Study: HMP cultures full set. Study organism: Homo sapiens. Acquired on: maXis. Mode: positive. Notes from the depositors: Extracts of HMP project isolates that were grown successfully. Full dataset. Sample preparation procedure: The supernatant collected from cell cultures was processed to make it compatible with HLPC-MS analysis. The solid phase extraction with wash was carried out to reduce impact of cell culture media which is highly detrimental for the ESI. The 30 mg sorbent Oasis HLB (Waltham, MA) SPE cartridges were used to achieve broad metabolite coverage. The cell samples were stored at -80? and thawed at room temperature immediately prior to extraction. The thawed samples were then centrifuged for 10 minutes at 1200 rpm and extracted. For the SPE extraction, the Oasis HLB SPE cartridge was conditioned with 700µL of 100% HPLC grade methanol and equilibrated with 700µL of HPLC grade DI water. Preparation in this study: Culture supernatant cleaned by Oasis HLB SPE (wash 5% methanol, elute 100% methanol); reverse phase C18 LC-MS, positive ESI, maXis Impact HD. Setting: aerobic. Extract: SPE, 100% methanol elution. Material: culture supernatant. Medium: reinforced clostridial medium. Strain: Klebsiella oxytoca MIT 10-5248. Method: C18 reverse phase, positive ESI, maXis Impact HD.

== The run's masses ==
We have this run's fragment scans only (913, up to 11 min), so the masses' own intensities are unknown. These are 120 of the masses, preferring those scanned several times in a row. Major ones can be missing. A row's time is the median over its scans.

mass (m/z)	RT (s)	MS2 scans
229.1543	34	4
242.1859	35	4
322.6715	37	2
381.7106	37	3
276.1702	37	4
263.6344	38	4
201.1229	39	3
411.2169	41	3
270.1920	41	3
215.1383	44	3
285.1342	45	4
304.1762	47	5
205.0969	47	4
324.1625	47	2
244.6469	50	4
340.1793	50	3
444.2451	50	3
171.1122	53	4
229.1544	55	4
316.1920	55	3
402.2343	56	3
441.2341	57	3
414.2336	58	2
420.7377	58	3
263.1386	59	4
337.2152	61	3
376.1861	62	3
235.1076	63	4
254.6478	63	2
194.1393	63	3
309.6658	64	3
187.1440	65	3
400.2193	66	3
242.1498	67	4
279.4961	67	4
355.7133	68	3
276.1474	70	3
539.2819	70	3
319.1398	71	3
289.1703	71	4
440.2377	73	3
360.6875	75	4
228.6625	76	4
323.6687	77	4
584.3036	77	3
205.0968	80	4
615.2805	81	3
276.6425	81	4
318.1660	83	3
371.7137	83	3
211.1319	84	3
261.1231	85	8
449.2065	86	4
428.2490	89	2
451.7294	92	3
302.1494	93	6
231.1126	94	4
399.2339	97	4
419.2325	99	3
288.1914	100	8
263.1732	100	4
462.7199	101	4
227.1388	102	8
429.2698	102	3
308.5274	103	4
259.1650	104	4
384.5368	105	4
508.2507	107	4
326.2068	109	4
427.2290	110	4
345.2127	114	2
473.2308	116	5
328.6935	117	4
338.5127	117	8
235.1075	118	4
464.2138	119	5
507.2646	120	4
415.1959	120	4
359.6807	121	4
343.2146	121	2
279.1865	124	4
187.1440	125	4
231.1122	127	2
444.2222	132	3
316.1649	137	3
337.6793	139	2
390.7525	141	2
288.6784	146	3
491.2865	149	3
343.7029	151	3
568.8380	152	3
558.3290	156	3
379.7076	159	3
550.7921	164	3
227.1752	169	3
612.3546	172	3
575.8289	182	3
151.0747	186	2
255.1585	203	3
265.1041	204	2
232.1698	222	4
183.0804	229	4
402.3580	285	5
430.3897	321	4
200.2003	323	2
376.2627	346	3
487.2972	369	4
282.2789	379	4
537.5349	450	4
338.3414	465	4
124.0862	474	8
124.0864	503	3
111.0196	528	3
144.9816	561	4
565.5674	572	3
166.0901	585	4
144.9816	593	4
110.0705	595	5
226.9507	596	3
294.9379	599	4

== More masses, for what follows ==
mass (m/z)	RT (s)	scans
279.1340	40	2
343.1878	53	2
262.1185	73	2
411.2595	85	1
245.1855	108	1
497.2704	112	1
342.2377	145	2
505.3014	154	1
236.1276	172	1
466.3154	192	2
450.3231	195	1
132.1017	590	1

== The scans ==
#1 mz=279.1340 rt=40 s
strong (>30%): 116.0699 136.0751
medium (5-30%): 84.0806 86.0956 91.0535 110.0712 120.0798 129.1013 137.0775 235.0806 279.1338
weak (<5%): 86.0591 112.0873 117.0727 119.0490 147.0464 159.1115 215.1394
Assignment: [M+H]+ of C14H18N2O4. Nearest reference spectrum tyrosyl-proline, NC(Cc1ccc(O)cc1)C(=O)N1CCCC1C(=O)O; the fit is partial, so an isomer is as likely.
Annotated peaks:
84.0806 C5H10N+
86.0956 C5H12N+
91.0535 C7H7+
116.0699 C5H10NO2+
119.0490 C8H7O+
136.0751 C8H10NO+
279.1338 C14H19N2O4+ (precursor)

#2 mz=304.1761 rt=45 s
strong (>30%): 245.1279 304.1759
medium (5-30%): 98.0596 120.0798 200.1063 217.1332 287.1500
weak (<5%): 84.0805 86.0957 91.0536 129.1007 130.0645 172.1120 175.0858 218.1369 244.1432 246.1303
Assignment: [M+H]+ of C15H21N5O2; probably N=C(N)NCCCC1NC(=O)C(Cc2ccccc2)NC1=O or a near isomer. Estimated probability 0.75. Class: Carboxylic acids and derivatives.
Annotated peaks:
86.0957 C5H12N+
91.0536 C7H7+
98.0596 C5H8NO+
130.0645 C9H8N+
172.1120 C12H14N+
175.0858 C10H11N2O+
200.1063 C13H14NO+
217.1332 C13H17N2O+ loss of C2H5N3O
244.1432 C14H18N3O+ loss of CH4N2O
245.1279 C14H17N2O2+ loss of CH5N3
287.1500 C15H19N4O2+ loss of NH3
304.1759 C15H22N5O2+ (precursor)

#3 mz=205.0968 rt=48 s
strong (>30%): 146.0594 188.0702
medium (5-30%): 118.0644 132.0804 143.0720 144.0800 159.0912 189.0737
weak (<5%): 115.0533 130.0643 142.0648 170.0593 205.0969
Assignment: [M+H]+ of Tryptophan (C11H12N2O2); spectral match. NC(Cc1c[nH]c2ccccc12)C(=O)O The isomer O=C(O)CNCc1c[nH]c2ccccc12 fits about as well.
Annotated peaks:
115.0533 C9H7+ loss of C2H6N2O2
118.0644 C8H8N+ loss of C3H5NO2
130.0643 C9H8N+ loss of C2H5NO2
132.0804 C9H10N+ loss of C2H3NO2
142.0648 C10H8N+ loss of CH5NO2
144.0800 C10H10N+ loss of CH3NO2
146.0594 C9H8NO+ loss of C2H5NO
159.0912 C10H11N2+ loss of CH2O2
170.0593 C11H8NO+ loss of H2O + NH3
188.0702 C11H10NO2+ loss of NH3
205.0969 C11H13N2O2+ (precursor)

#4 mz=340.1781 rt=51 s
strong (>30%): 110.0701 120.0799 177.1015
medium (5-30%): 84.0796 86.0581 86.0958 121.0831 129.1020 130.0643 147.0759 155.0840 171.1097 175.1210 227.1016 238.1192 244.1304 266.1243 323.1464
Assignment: Tentatively Alogliptin, Cn1c(=O)cc(N2CCCC(N)C2)n(Cc2ccccc2C#N)c1=O (C18H21N5O2, [M+H]+). A better scan would help confirm this. Estimated probability 0.53.
Candidates for C18H21N5O2 [M+H]+, with the chance of each:
Alogliptin, Cn1c(=O)cc(N2CCCC(N)C2)n(Cc2ccccc2C#N)c1=O, p=0.53
other, p=0.47
Annotated peaks:
84.0796 C5H10N+
86.0958 C5H12N+
110.0701 C5H8N3+
130.0643 C9H8N+
155.0840 C12H11+
175.1210 C11H15N2+
177.1015 C10H13N2O+
238.1192 C14H14N4+•
323.1464 C18H19N4O2+ loss of NH3

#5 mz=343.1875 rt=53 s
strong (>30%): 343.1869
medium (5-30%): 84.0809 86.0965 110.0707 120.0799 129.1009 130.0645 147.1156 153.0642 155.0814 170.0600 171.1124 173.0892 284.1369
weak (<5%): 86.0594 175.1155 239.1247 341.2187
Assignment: Tentatively NC(N)=NCCCC1NC(=O)C(Cc2c[nH]c3ccccc23)NC1=O or a related isomer (C17H22N6O2, [M+H]+). Estimated probability 0.57. Class: Indoles and derivatives. A better scan would help confirm this.
Annotated peaks:
84.0809 C5H10N+
86.0594 C4H8NO+
86.0965 C5H12N+
110.0707 C5H8N3+
130.0645 C9H8N+
147.1156 C11H15+
153.0642 C7H9N2O2+
155.0814 C7H11N2O2+
170.0600 C11H8NO+
171.1124 C8H15N2O2+
239.1247 C9H15N6O2+
284.1369 C16H18N3O2+ loss of CH5N3
343.1869 C17H23N6O2+ (precursor)

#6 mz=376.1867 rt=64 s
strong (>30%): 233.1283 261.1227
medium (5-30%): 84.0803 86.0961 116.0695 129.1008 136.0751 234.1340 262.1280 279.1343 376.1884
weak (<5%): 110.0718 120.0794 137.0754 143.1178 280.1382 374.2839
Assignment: [M+H]+ of C19H25N3O5; probably Pro-Tyr-Pro, O=C(NC(Cc1ccc(O)cc1)C(=O)N1CCCC1C(=O)O)C1CCCN1 or a near isomer. Estimated probability 0.72.
Annotated peaks:
84.0803 C5H10N+
86.0961 C5H12N+
116.0695 C5H10NO2+
136.0751 C8H10NO+
233.1283 C13H17N2O2+
261.1227 C14H17N2O3+
279.1343 C14H19N2O4+ loss of C5H7NO
376.1884 C19H26N3O5+ (precursor)

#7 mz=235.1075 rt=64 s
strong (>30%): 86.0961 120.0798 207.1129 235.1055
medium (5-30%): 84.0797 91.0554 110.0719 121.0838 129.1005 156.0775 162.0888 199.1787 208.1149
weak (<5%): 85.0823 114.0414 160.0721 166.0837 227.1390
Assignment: [M+H]+ of C12H14N2O3; probably CYCLO(-PHE-SER), O=C1NC(Cc2ccccc2)C(=O)NC1CO or a near isomer. Estimated probability 0.70. Class: Carboxylic acids and derivatives.
Annotated peaks:
84.0797 C5H10N+
207.1129 C11H15N2O2+ loss of CO
235.1055 C12H15N2O3+ (precursor)

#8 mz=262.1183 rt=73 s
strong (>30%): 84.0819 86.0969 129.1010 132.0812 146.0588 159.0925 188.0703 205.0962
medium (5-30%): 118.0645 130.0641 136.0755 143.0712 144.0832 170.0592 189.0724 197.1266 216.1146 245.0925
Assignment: Tentatively Glycyl-tryptophan, NCC(=O)NC(Cc1c[nH]c2ccccc12)C(=O)O or a related isomer (C13H15N3O3, [M+H]+). Estimated probability 0.66. Class: Carboxylic acids and derivatives.
Annotated peaks:
86.0969 C5H12N+
118.0645 C8H8N+
130.0641 C9H8N+
132.0812 C9H10N+
136.0755 C8H10NO+
143.0712 C10H9N+•
146.0588 C9H8NO+
170.0592 C11H8NO+ loss of C2H8N2O2
188.0703 C11H10NO2+ loss of C2H6N2O
205.0962 C11H13N2O2+ loss of C2H3NO
245.0925 C13H13N2O3+ loss of NH3

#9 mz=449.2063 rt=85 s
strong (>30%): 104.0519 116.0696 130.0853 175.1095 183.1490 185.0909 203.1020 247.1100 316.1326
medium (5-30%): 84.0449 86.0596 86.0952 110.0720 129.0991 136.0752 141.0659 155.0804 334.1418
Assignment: Tentatively CSCCC(NC(=O)C(NC(=O)C(N)C(C)O)C(C)O)C(=O)N1CCCC1C(=O)O or a related isomer (C18H32N4O7S, [M+H]+). Estimated probability 0.54.
Annotated peaks:
84.0449 C4H6NO+
86.0596 C4H8NO+
86.0952 C5H12N+
104.0519 C4H10NS+
116.0696 C5H10NO2+
130.0853 C6H12NO2+
136.0752 C8H10NO+
141.0659 C6H9N2O2+
155.0804 C7H11N2O2+
175.1095 C10H13N3+•
183.1490 C10H19N2O+
185.0909 C8H13N2O3+
203.1020 C8H15N2O4+
247.1100 C10H19N2O3S+
334.1418 C13H24N3O5S+

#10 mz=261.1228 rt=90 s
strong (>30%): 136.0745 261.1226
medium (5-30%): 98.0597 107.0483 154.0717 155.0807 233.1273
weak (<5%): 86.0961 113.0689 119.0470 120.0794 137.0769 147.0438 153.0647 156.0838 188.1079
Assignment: Formula C14H16N2O3, ion [M+H]+. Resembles cyclo(tyrosyl-prolyl) (O=C1C(Cc2ccc(O)cc2)N=C(O)C2CCCN12) but not peak for peak; possibly an isomer.
Annotated peaks:
98.0597 C5H8NO+
107.0483 C7H7O+
136.0745 C8H10NO+
147.0438 C9H7O2+
153.0647 C7H9N2O2+
154.0717 C7H10N2O2+•
155.0807 C7H11N2O2+
233.1273 C13H17N2O2+ loss of CO
261.1226 C14H17N2O3+ (precursor)

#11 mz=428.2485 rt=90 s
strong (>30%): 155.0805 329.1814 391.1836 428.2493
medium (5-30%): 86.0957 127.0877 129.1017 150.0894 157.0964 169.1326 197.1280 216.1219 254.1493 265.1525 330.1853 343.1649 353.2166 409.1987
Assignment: [M+H]+ of C19H33N5O6; probably CC(C)C(N)C(=O)N1CCCC1C(=O)NCC(=O)NC(C(=O)NCC(=O)O)C(C)C or a near isomer. Estimated probability 0.72. Class: Polypeptides.
Annotated peaks:
86.0957 C5H12N+
150.0894 C7H10N4+•
155.0805 C7H11N2O2+
157.0964 C7H13N2O2+
169.1326 C9H17N2O+
197.1280 C10H17N2O2+
254.1493 C12H20N3O3+
265.1525 C14H21N2O3+
329.1814 C14H25N4O5+ loss of C5H9NO
353.2166 C17H29N4O4+ loss of C2H5NO2
428.2493 C19H34N5O6+ (precursor)

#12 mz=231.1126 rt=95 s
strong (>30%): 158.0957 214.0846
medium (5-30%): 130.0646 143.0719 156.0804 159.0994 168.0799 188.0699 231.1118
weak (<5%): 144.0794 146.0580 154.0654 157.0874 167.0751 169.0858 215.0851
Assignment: Level 2: Tetrahydroharman-3-carboxylic acid | C13H14N2O2 | [M+H]+ | CC1NC(C(=O)O)Cc2c1[nH]c1ccccc21.
Annotated peaks:
130.0646 C9H8N+ indolylmethyl (quinolinium)
143.0719 C10H9N+•
144.0794 C10H10N+ loss of C3H5NO2
154.0654 C11H8N+ loss of C2H7NO2
156.0804 C11H10N+ loss of C2H5NO2
158.0957 C11H12N+ loss of C2H3NO2
168.0799 C12H10N+ loss of CH5NO2
188.0699 C11H10NO2+ loss of C2H5N
214.0846 C13H12NO2+ loss of NH3
231.1118 C13H15N2O2+ (precursor)

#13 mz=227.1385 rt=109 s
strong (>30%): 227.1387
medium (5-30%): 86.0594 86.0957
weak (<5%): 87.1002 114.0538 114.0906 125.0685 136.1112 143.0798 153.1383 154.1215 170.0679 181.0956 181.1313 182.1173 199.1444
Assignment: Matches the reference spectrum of cyclo(L-Leu-L-4-Hyp). Formula C11H18N2O3, ion [M+H]+, structure CC(C)CC1NC(=O)C2CC(O)CN2C1=O. Regioisomers cannot be ruled out by MS2. (Carboxylic acids and derivatives).
Annotated peaks:
86.0594 C4H8NO+
86.0957 C5H12N+
114.0538 C5H8NO2+
114.0906 C6H12NO+
136.1112 C9H14N+ loss of C2H5NO3
143.0798 C6H11N2O2+ loss of C5H8O
153.1383 C9H17N2+ loss of C2H2O3
181.1313 C10H17N2O+ loss of CH2O2
199.1444 C10H19N2O2+ loss of CO
227.1387 C11H19N2O3+ (precursor)

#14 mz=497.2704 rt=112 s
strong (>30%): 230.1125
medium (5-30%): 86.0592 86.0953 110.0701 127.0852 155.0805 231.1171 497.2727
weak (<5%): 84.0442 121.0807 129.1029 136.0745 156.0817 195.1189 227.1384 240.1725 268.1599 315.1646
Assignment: Tentatively CCC(C)C(NC(=O)C1CCCN1C(=O)CN)C(=O)N1CCCC1C(=O)NC(CC(N)=O)C(=O)O or a related isomer (C22H36N6O7, [M+H]+). Estimated probability 0.52. Class: Polypeptides.
Annotated peaks:
84.0442 C4H6NO+
86.0592 C4H8NO+
86.0953 C5H12N+
110.0701 C5H8N3+
127.0852 C6H11N2O+
136.0745 C8H10NO+
155.0805 C7H11N2O2+
227.1384 C11H19N2O3+
230.1125 C9H16N3O4+
497.2727 C22H37N6O7+ (precursor)

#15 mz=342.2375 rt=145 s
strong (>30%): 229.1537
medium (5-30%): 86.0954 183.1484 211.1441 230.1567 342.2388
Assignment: [M+H]+ of diprotin A (C17H31N3O4); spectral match. CCC(C)C(N)C(=O)N1CCCC1C(=O)NC(C(=O)O)C(C)CC Regioisomers cannot be ruled out by MS2. Belongs to Carboxylic acids and derivatives.
Annotated peaks:
86.0954 C5H12N+
183.1484 C10H19N2O+
211.1441 C11H19N2O2+
229.1537 C11H21N2O3+
342.2388 C17H32N3O4+ (precursor)

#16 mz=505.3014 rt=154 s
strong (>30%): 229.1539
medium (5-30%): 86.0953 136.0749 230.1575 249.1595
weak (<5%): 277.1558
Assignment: Tentatively CCC(C)C(NC(=O)C1CCCN1C(=O)C(NC(=O)C(N)Cc1ccc(O)cc1)C(C)CC)C(=O)O or a related isomer (C26H40N4O6, [M+H]+). Estimated probability 0.53. Class: Polypeptides.
Candidates for C26H40N4O6 [M+H]+, with the chance of each:
CCC(C)C(NC(=O)C1CCCN1C(=O)C(NC(=O)C(N)Cc1ccc(O)cc1)C(C)CC)C(=O)O, p=0.38
CCC(C)C(NC(=O)C1CCCN1C(=O)C(CC(C)C)NC(=O)C(N)Cc1ccc(O)cc1)C(=O)O (in silico), p=0.03
CCC(C)C(NC(=O)C(N)Cc1ccc(O)cc1)C(=O)N1CCCC1C(=O)NC(CC(C)C)C(=O)O (in silico), p=0.03
other, p=0.56
Annotated peaks:
86.0953 C5H12N+
136.0749 C8H10NO+
229.1539 C11H21N2O3+
249.1595 C14H21N2O2+

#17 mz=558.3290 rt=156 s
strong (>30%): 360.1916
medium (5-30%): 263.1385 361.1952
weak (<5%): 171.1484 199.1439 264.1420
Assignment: [M+H]+ of C29H43N5O6; probably CC(C)C(N)C(=O)NC(C(=O)N1CCCC1C(=O)N1CCCC1C(=O)NC(Cc1ccccc1)C(=O)O)C(C)C or a near isomer. Estimated probability 0.78. Class: Polypeptides.
Annotated peaks:
171.1484 C9H19N2O+
263.1385 C14H19N2O3+
360.1916 C19H26N3O4+

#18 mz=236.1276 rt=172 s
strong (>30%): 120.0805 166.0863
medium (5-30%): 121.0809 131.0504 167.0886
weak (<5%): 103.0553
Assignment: Level 2: Phe-C4:0 | C13H17NO3 | [M+H]+ | CCCC(=O)NC(Cc1ccccc1)C(=O)O.
Annotated peaks:
166.0863 C9H12NO2+ (*NC(Cc1ccccc1)C(=O)O)

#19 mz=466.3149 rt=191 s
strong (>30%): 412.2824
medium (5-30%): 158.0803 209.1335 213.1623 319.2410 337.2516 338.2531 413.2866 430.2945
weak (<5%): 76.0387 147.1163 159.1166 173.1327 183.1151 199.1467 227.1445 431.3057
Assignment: [M+H]+ of C26H43NO6. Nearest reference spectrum glycocholic acid, CC(CCC(=O)NCC(=O)O)C1CCC2C3C(O)CC4CC(O)CCC4(C)C3CC(O)C12C; the fit is partial, so an isomer is as likely. Compound class: Lipids and lipid-like molecules / Steroids and steroid derivatives.
Annotated peaks:
158.0803 C7H12NO3+
159.1166 C12H15+
173.1327 C13H17+
183.1151 C14H15+
199.1467 C15H19+
213.1623 C16H21+
319.2410 C24H31+
337.2516 C24H33O+
412.2824 C26H38NO3+ loss of 3 H2O
430.2945 C26H40NO4+ loss of 2 H2O

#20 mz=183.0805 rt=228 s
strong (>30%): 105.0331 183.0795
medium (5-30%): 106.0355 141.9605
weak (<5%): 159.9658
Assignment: [M+H]+ of C13H10O, probably Benzophenone, O=C(c1ccccc1)c1ccccc1. Estimated probability 0.89.
Candidates for C13H10O [M+H]+, with the chance of each:
Benzophenone, O=C(c1ccccc1)c1ccccc1, p=0.89
other, p=0.11
Annotated peaks:
105.0331 C7H5O+ benzoyl
183.0795 C13H11O+ (precursor)

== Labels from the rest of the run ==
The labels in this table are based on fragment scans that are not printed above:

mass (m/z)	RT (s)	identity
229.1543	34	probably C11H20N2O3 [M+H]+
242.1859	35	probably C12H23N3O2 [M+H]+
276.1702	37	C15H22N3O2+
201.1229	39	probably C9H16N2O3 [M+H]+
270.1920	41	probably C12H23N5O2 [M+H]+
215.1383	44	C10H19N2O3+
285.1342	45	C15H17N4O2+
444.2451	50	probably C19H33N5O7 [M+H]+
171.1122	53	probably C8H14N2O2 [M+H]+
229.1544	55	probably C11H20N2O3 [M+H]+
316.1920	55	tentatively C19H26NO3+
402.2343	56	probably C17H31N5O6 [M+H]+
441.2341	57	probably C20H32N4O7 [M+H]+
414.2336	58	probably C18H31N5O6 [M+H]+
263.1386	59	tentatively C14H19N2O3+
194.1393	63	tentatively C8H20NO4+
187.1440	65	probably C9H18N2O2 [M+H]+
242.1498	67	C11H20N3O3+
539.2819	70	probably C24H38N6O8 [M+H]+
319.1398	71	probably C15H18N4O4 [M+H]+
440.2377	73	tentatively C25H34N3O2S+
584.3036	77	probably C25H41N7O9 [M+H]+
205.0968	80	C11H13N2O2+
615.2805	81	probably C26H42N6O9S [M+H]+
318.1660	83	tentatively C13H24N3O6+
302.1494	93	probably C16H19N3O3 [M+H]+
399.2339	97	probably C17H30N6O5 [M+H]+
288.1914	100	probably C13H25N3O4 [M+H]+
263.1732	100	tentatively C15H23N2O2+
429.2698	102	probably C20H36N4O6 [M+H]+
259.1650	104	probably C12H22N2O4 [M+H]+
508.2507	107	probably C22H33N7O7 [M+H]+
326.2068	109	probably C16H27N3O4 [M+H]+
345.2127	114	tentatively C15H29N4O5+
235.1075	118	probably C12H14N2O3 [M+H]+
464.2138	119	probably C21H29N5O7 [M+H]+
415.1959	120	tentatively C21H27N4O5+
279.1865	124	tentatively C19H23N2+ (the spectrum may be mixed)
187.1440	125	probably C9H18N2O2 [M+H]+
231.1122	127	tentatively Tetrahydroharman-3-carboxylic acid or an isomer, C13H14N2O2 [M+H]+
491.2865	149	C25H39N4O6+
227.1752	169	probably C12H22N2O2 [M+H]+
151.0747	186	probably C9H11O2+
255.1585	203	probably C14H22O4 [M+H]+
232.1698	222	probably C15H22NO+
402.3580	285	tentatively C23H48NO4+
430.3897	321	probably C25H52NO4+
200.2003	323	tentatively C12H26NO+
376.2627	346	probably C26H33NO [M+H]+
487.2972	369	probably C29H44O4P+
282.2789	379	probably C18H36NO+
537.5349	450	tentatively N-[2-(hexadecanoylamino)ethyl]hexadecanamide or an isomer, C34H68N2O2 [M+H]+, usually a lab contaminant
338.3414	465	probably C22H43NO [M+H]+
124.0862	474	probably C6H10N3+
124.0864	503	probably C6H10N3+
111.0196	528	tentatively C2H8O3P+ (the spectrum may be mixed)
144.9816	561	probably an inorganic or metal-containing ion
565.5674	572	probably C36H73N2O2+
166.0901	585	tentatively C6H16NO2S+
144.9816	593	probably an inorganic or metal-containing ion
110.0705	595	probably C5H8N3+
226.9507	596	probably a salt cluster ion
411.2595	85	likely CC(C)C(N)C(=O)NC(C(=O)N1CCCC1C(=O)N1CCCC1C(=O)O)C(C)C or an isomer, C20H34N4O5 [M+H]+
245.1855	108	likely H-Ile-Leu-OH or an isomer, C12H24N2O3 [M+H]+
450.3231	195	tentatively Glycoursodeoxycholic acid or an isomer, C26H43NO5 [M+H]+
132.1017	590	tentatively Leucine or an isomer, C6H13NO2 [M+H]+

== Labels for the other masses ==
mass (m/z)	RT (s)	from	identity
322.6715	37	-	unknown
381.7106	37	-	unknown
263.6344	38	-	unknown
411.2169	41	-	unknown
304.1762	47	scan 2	likely N=C(N)NCCCC1NC(=O)C(Cc2ccccc2)NC1=O or an isomer, C15H21N5O2 [M+H]+
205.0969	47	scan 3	putatively Tryptophan or an isomer, C11H12N2O2 [M+H]+
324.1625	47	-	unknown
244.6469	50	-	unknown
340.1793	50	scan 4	tentatively Alogliptin, C18H21N5O2 [M+H]+
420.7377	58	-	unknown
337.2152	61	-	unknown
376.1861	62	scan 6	likely Pro-Tyr-Pro or an isomer, C19H25N3O5 [M+H]+
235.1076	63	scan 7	likely CYCLO(-PHE-SER) or an isomer, C12H14N2O3 [M+H]+
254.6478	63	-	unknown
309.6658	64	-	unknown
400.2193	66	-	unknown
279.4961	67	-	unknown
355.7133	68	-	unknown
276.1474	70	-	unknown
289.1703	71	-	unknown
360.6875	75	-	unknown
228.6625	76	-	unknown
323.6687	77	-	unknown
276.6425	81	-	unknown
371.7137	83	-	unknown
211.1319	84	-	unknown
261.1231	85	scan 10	tentatively cyclo(tyrosyl-prolyl) or an isomer, C14H16N2O3 [M+H]+
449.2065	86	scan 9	tentatively CSCCC(NC(=O)C(NC(=O)C(N)C(C)O)C(C)O)C(=O)N1CCCC1C(=O)O or an isomer, C18H32N4O7S [M+H]+
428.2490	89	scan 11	likely CC(C)C(N)C(=O)N1CCCC1C(=O)NCC(=O)NC(C(=O)NCC(=O)O)C(C)C or an isomer, C19H33N5O6 [M+H]+
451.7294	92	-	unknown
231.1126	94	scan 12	putatively Tetrahydroharman-3-carboxylic acid, C13H14N2O2 [M+H]+
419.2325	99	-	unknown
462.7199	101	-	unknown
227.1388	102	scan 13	putatively cyclo(L-Leu-L-4-Hyp) or an isomer, C11H18N2O3 [M+H]+
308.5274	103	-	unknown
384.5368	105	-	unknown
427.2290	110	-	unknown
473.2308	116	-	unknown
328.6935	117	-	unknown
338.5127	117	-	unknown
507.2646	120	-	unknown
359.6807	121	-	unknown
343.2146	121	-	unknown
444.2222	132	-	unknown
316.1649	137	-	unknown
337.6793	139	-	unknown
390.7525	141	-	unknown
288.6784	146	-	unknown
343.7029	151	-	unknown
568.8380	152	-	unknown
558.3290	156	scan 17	likely CC(C)C(N)C(=O)NC(C(=O)N1CCCC1C(=O)N1CCCC1C(=O)NC(Cc1ccccc1)C(=O)O)C(C)C or an isomer, C29H43N5O6 [M+H]+
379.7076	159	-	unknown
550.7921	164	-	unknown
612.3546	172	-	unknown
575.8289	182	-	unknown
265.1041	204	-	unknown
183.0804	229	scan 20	likely Benzophenone, C13H10O [M+H]+, usually a lab contaminant
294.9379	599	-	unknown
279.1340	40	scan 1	tentatively tyrosyl-proline or an isomer, C14H18N2O4 [M+H]+
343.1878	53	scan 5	tentatively NC(N)=NCCCC1NC(=O)C(Cc2c[nH]c3ccccc23)NC1=O or an isomer, C17H22N6O2 [M+H]+
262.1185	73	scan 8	tentatively Glycyl-tryptophan or an isomer, C13H15N3O3 [M+H]+
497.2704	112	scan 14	tentatively CCC(C)C(NC(=O)C1CCCN1C(=O)CN)C(=O)N1CCCC1C(=O)NC(CC(N)=O)C(=O)O or an isomer, C22H36N6O7 [M+H]+
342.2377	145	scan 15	putatively diprotin A or an isomer, C17H31N3O4 [M+H]+
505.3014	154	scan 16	tentatively CCC(C)C(NC(=O)C1CCCN1C(=O)C(NC(=O)C(N)Cc1ccc(O)cc1)C(C)CC)C(=O)O or an isomer, C26H40N4O6 [M+H]+
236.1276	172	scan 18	putatively Phe-C4:0, C13H17NO3 [M+H]+
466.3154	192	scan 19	tentatively glycocholic acid or an isomer, C26H43NO6 [M+H]+

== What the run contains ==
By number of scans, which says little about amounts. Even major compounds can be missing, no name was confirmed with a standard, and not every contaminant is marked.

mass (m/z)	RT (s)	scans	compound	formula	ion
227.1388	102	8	putatively cyclo(L-Leu-L-4-Hyp) or an isomer	C11H18N2O3	[M+H]+
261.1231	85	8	tentatively cyclo(tyrosyl-prolyl) or an isomer	C14H16N2O3	[M+H]+
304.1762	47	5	likely N=C(N)NCCCC1NC(=O)C(Cc2ccccc2)NC1=O or an isomer	C15H21N5O2	[M+H]+
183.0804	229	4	likely Benzophenone, usually a lab contaminant	C13H10O	[M+H]+
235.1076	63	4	likely CYCLO(-PHE-SER) or an isomer	C12H14N2O3	[M+H]+
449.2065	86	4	tentatively CSCCC(NC(=O)C(NC(=O)C(N)C(C)O)C(C)O)C(=O)N1CCCC1C(=O)O or an isomer	C18H32N4O7S	[M+H]+
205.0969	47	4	putatively Tryptophan or an isomer	C11H12N2O2	[M+H]+
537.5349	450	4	tentatively N-[2-(hexadecanoylamino)ethyl]hexadecanamide or an isomer, usually a lab contaminant	C34H68N2O2	[M+H]+
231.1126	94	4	putatively Tetrahydroharman-3-carboxylic acid	C13H14N2O2	[M+H]+
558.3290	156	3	likely CC(C)C(N)C(=O)NC(C(=O)N1CCCC1C(=O)N1CCCC1C(=O)NC(Cc1ccccc1)C(=O)O)C(C)C or an isomer	C29H43N5O6	[M+H]+
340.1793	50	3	tentatively Alogliptin	C18H21N5O2	[M+H]+
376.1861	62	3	likely Pro-Tyr-Pro or an isomer	C19H25N3O5	[M+H]+
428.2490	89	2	likely CC(C)C(N)C(=O)N1CCCC1C(=O)NCC(=O)NC(C(=O)NCC(=O)O)C(C)C or an isomer	C19H33N5O6	[M+H]+
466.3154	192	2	tentatively glycocholic acid or an isomer	C26H43NO6	[M+H]+
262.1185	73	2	tentatively Glycyl-tryptophan or an isomer	C13H15N3O3	[M+H]+
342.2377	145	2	putatively diprotin A or an isomer	C17H31N3O4	[M+H]+
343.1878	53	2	tentatively NC(N)=NCCCC1NC(=O)C(Cc2c[nH]c3ccccc23)NC1=O or an isomer	C17H22N6O2	[M+H]+
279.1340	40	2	tentatively tyrosyl-proline or an isomer	C14H18N2O4	[M+H]+
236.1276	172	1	putatively Phe-C4:0	C13H17NO3	[M+H]+
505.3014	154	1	tentatively CCC(C)C(NC(=O)C1CCCN1C(=O)C(NC(=O)C(N)Cc1ccc(O)cc1)C(C)CC)C(=O)O or an isomer	C26H40N4O6	[M+H]+
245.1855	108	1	likely H-Ile-Leu-OH or an isomer	C12H24N2O3	[M+H]+
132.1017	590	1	tentatively Leucine or an isomer	C6H13NO2	[M+H]+
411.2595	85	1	likely CC(C)C(N)C(=O)NC(C(=O)N1CCCC1C(=O)N1CCCC1C(=O)O)C(C)C or an isomer	C20H34N4O5	[M+H]+
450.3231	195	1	tentatively Glycoursodeoxycholic acid or an isomer	C26H43NO5	[M+H]+
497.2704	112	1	tentatively CCC(C)C(NC(=O)C1CCCN1C(=O)CN)C(=O)N1CCCC1C(=O)NC(CC(N)=O)C(=O)O or an isomer	C22H36N6O7	[M+H]+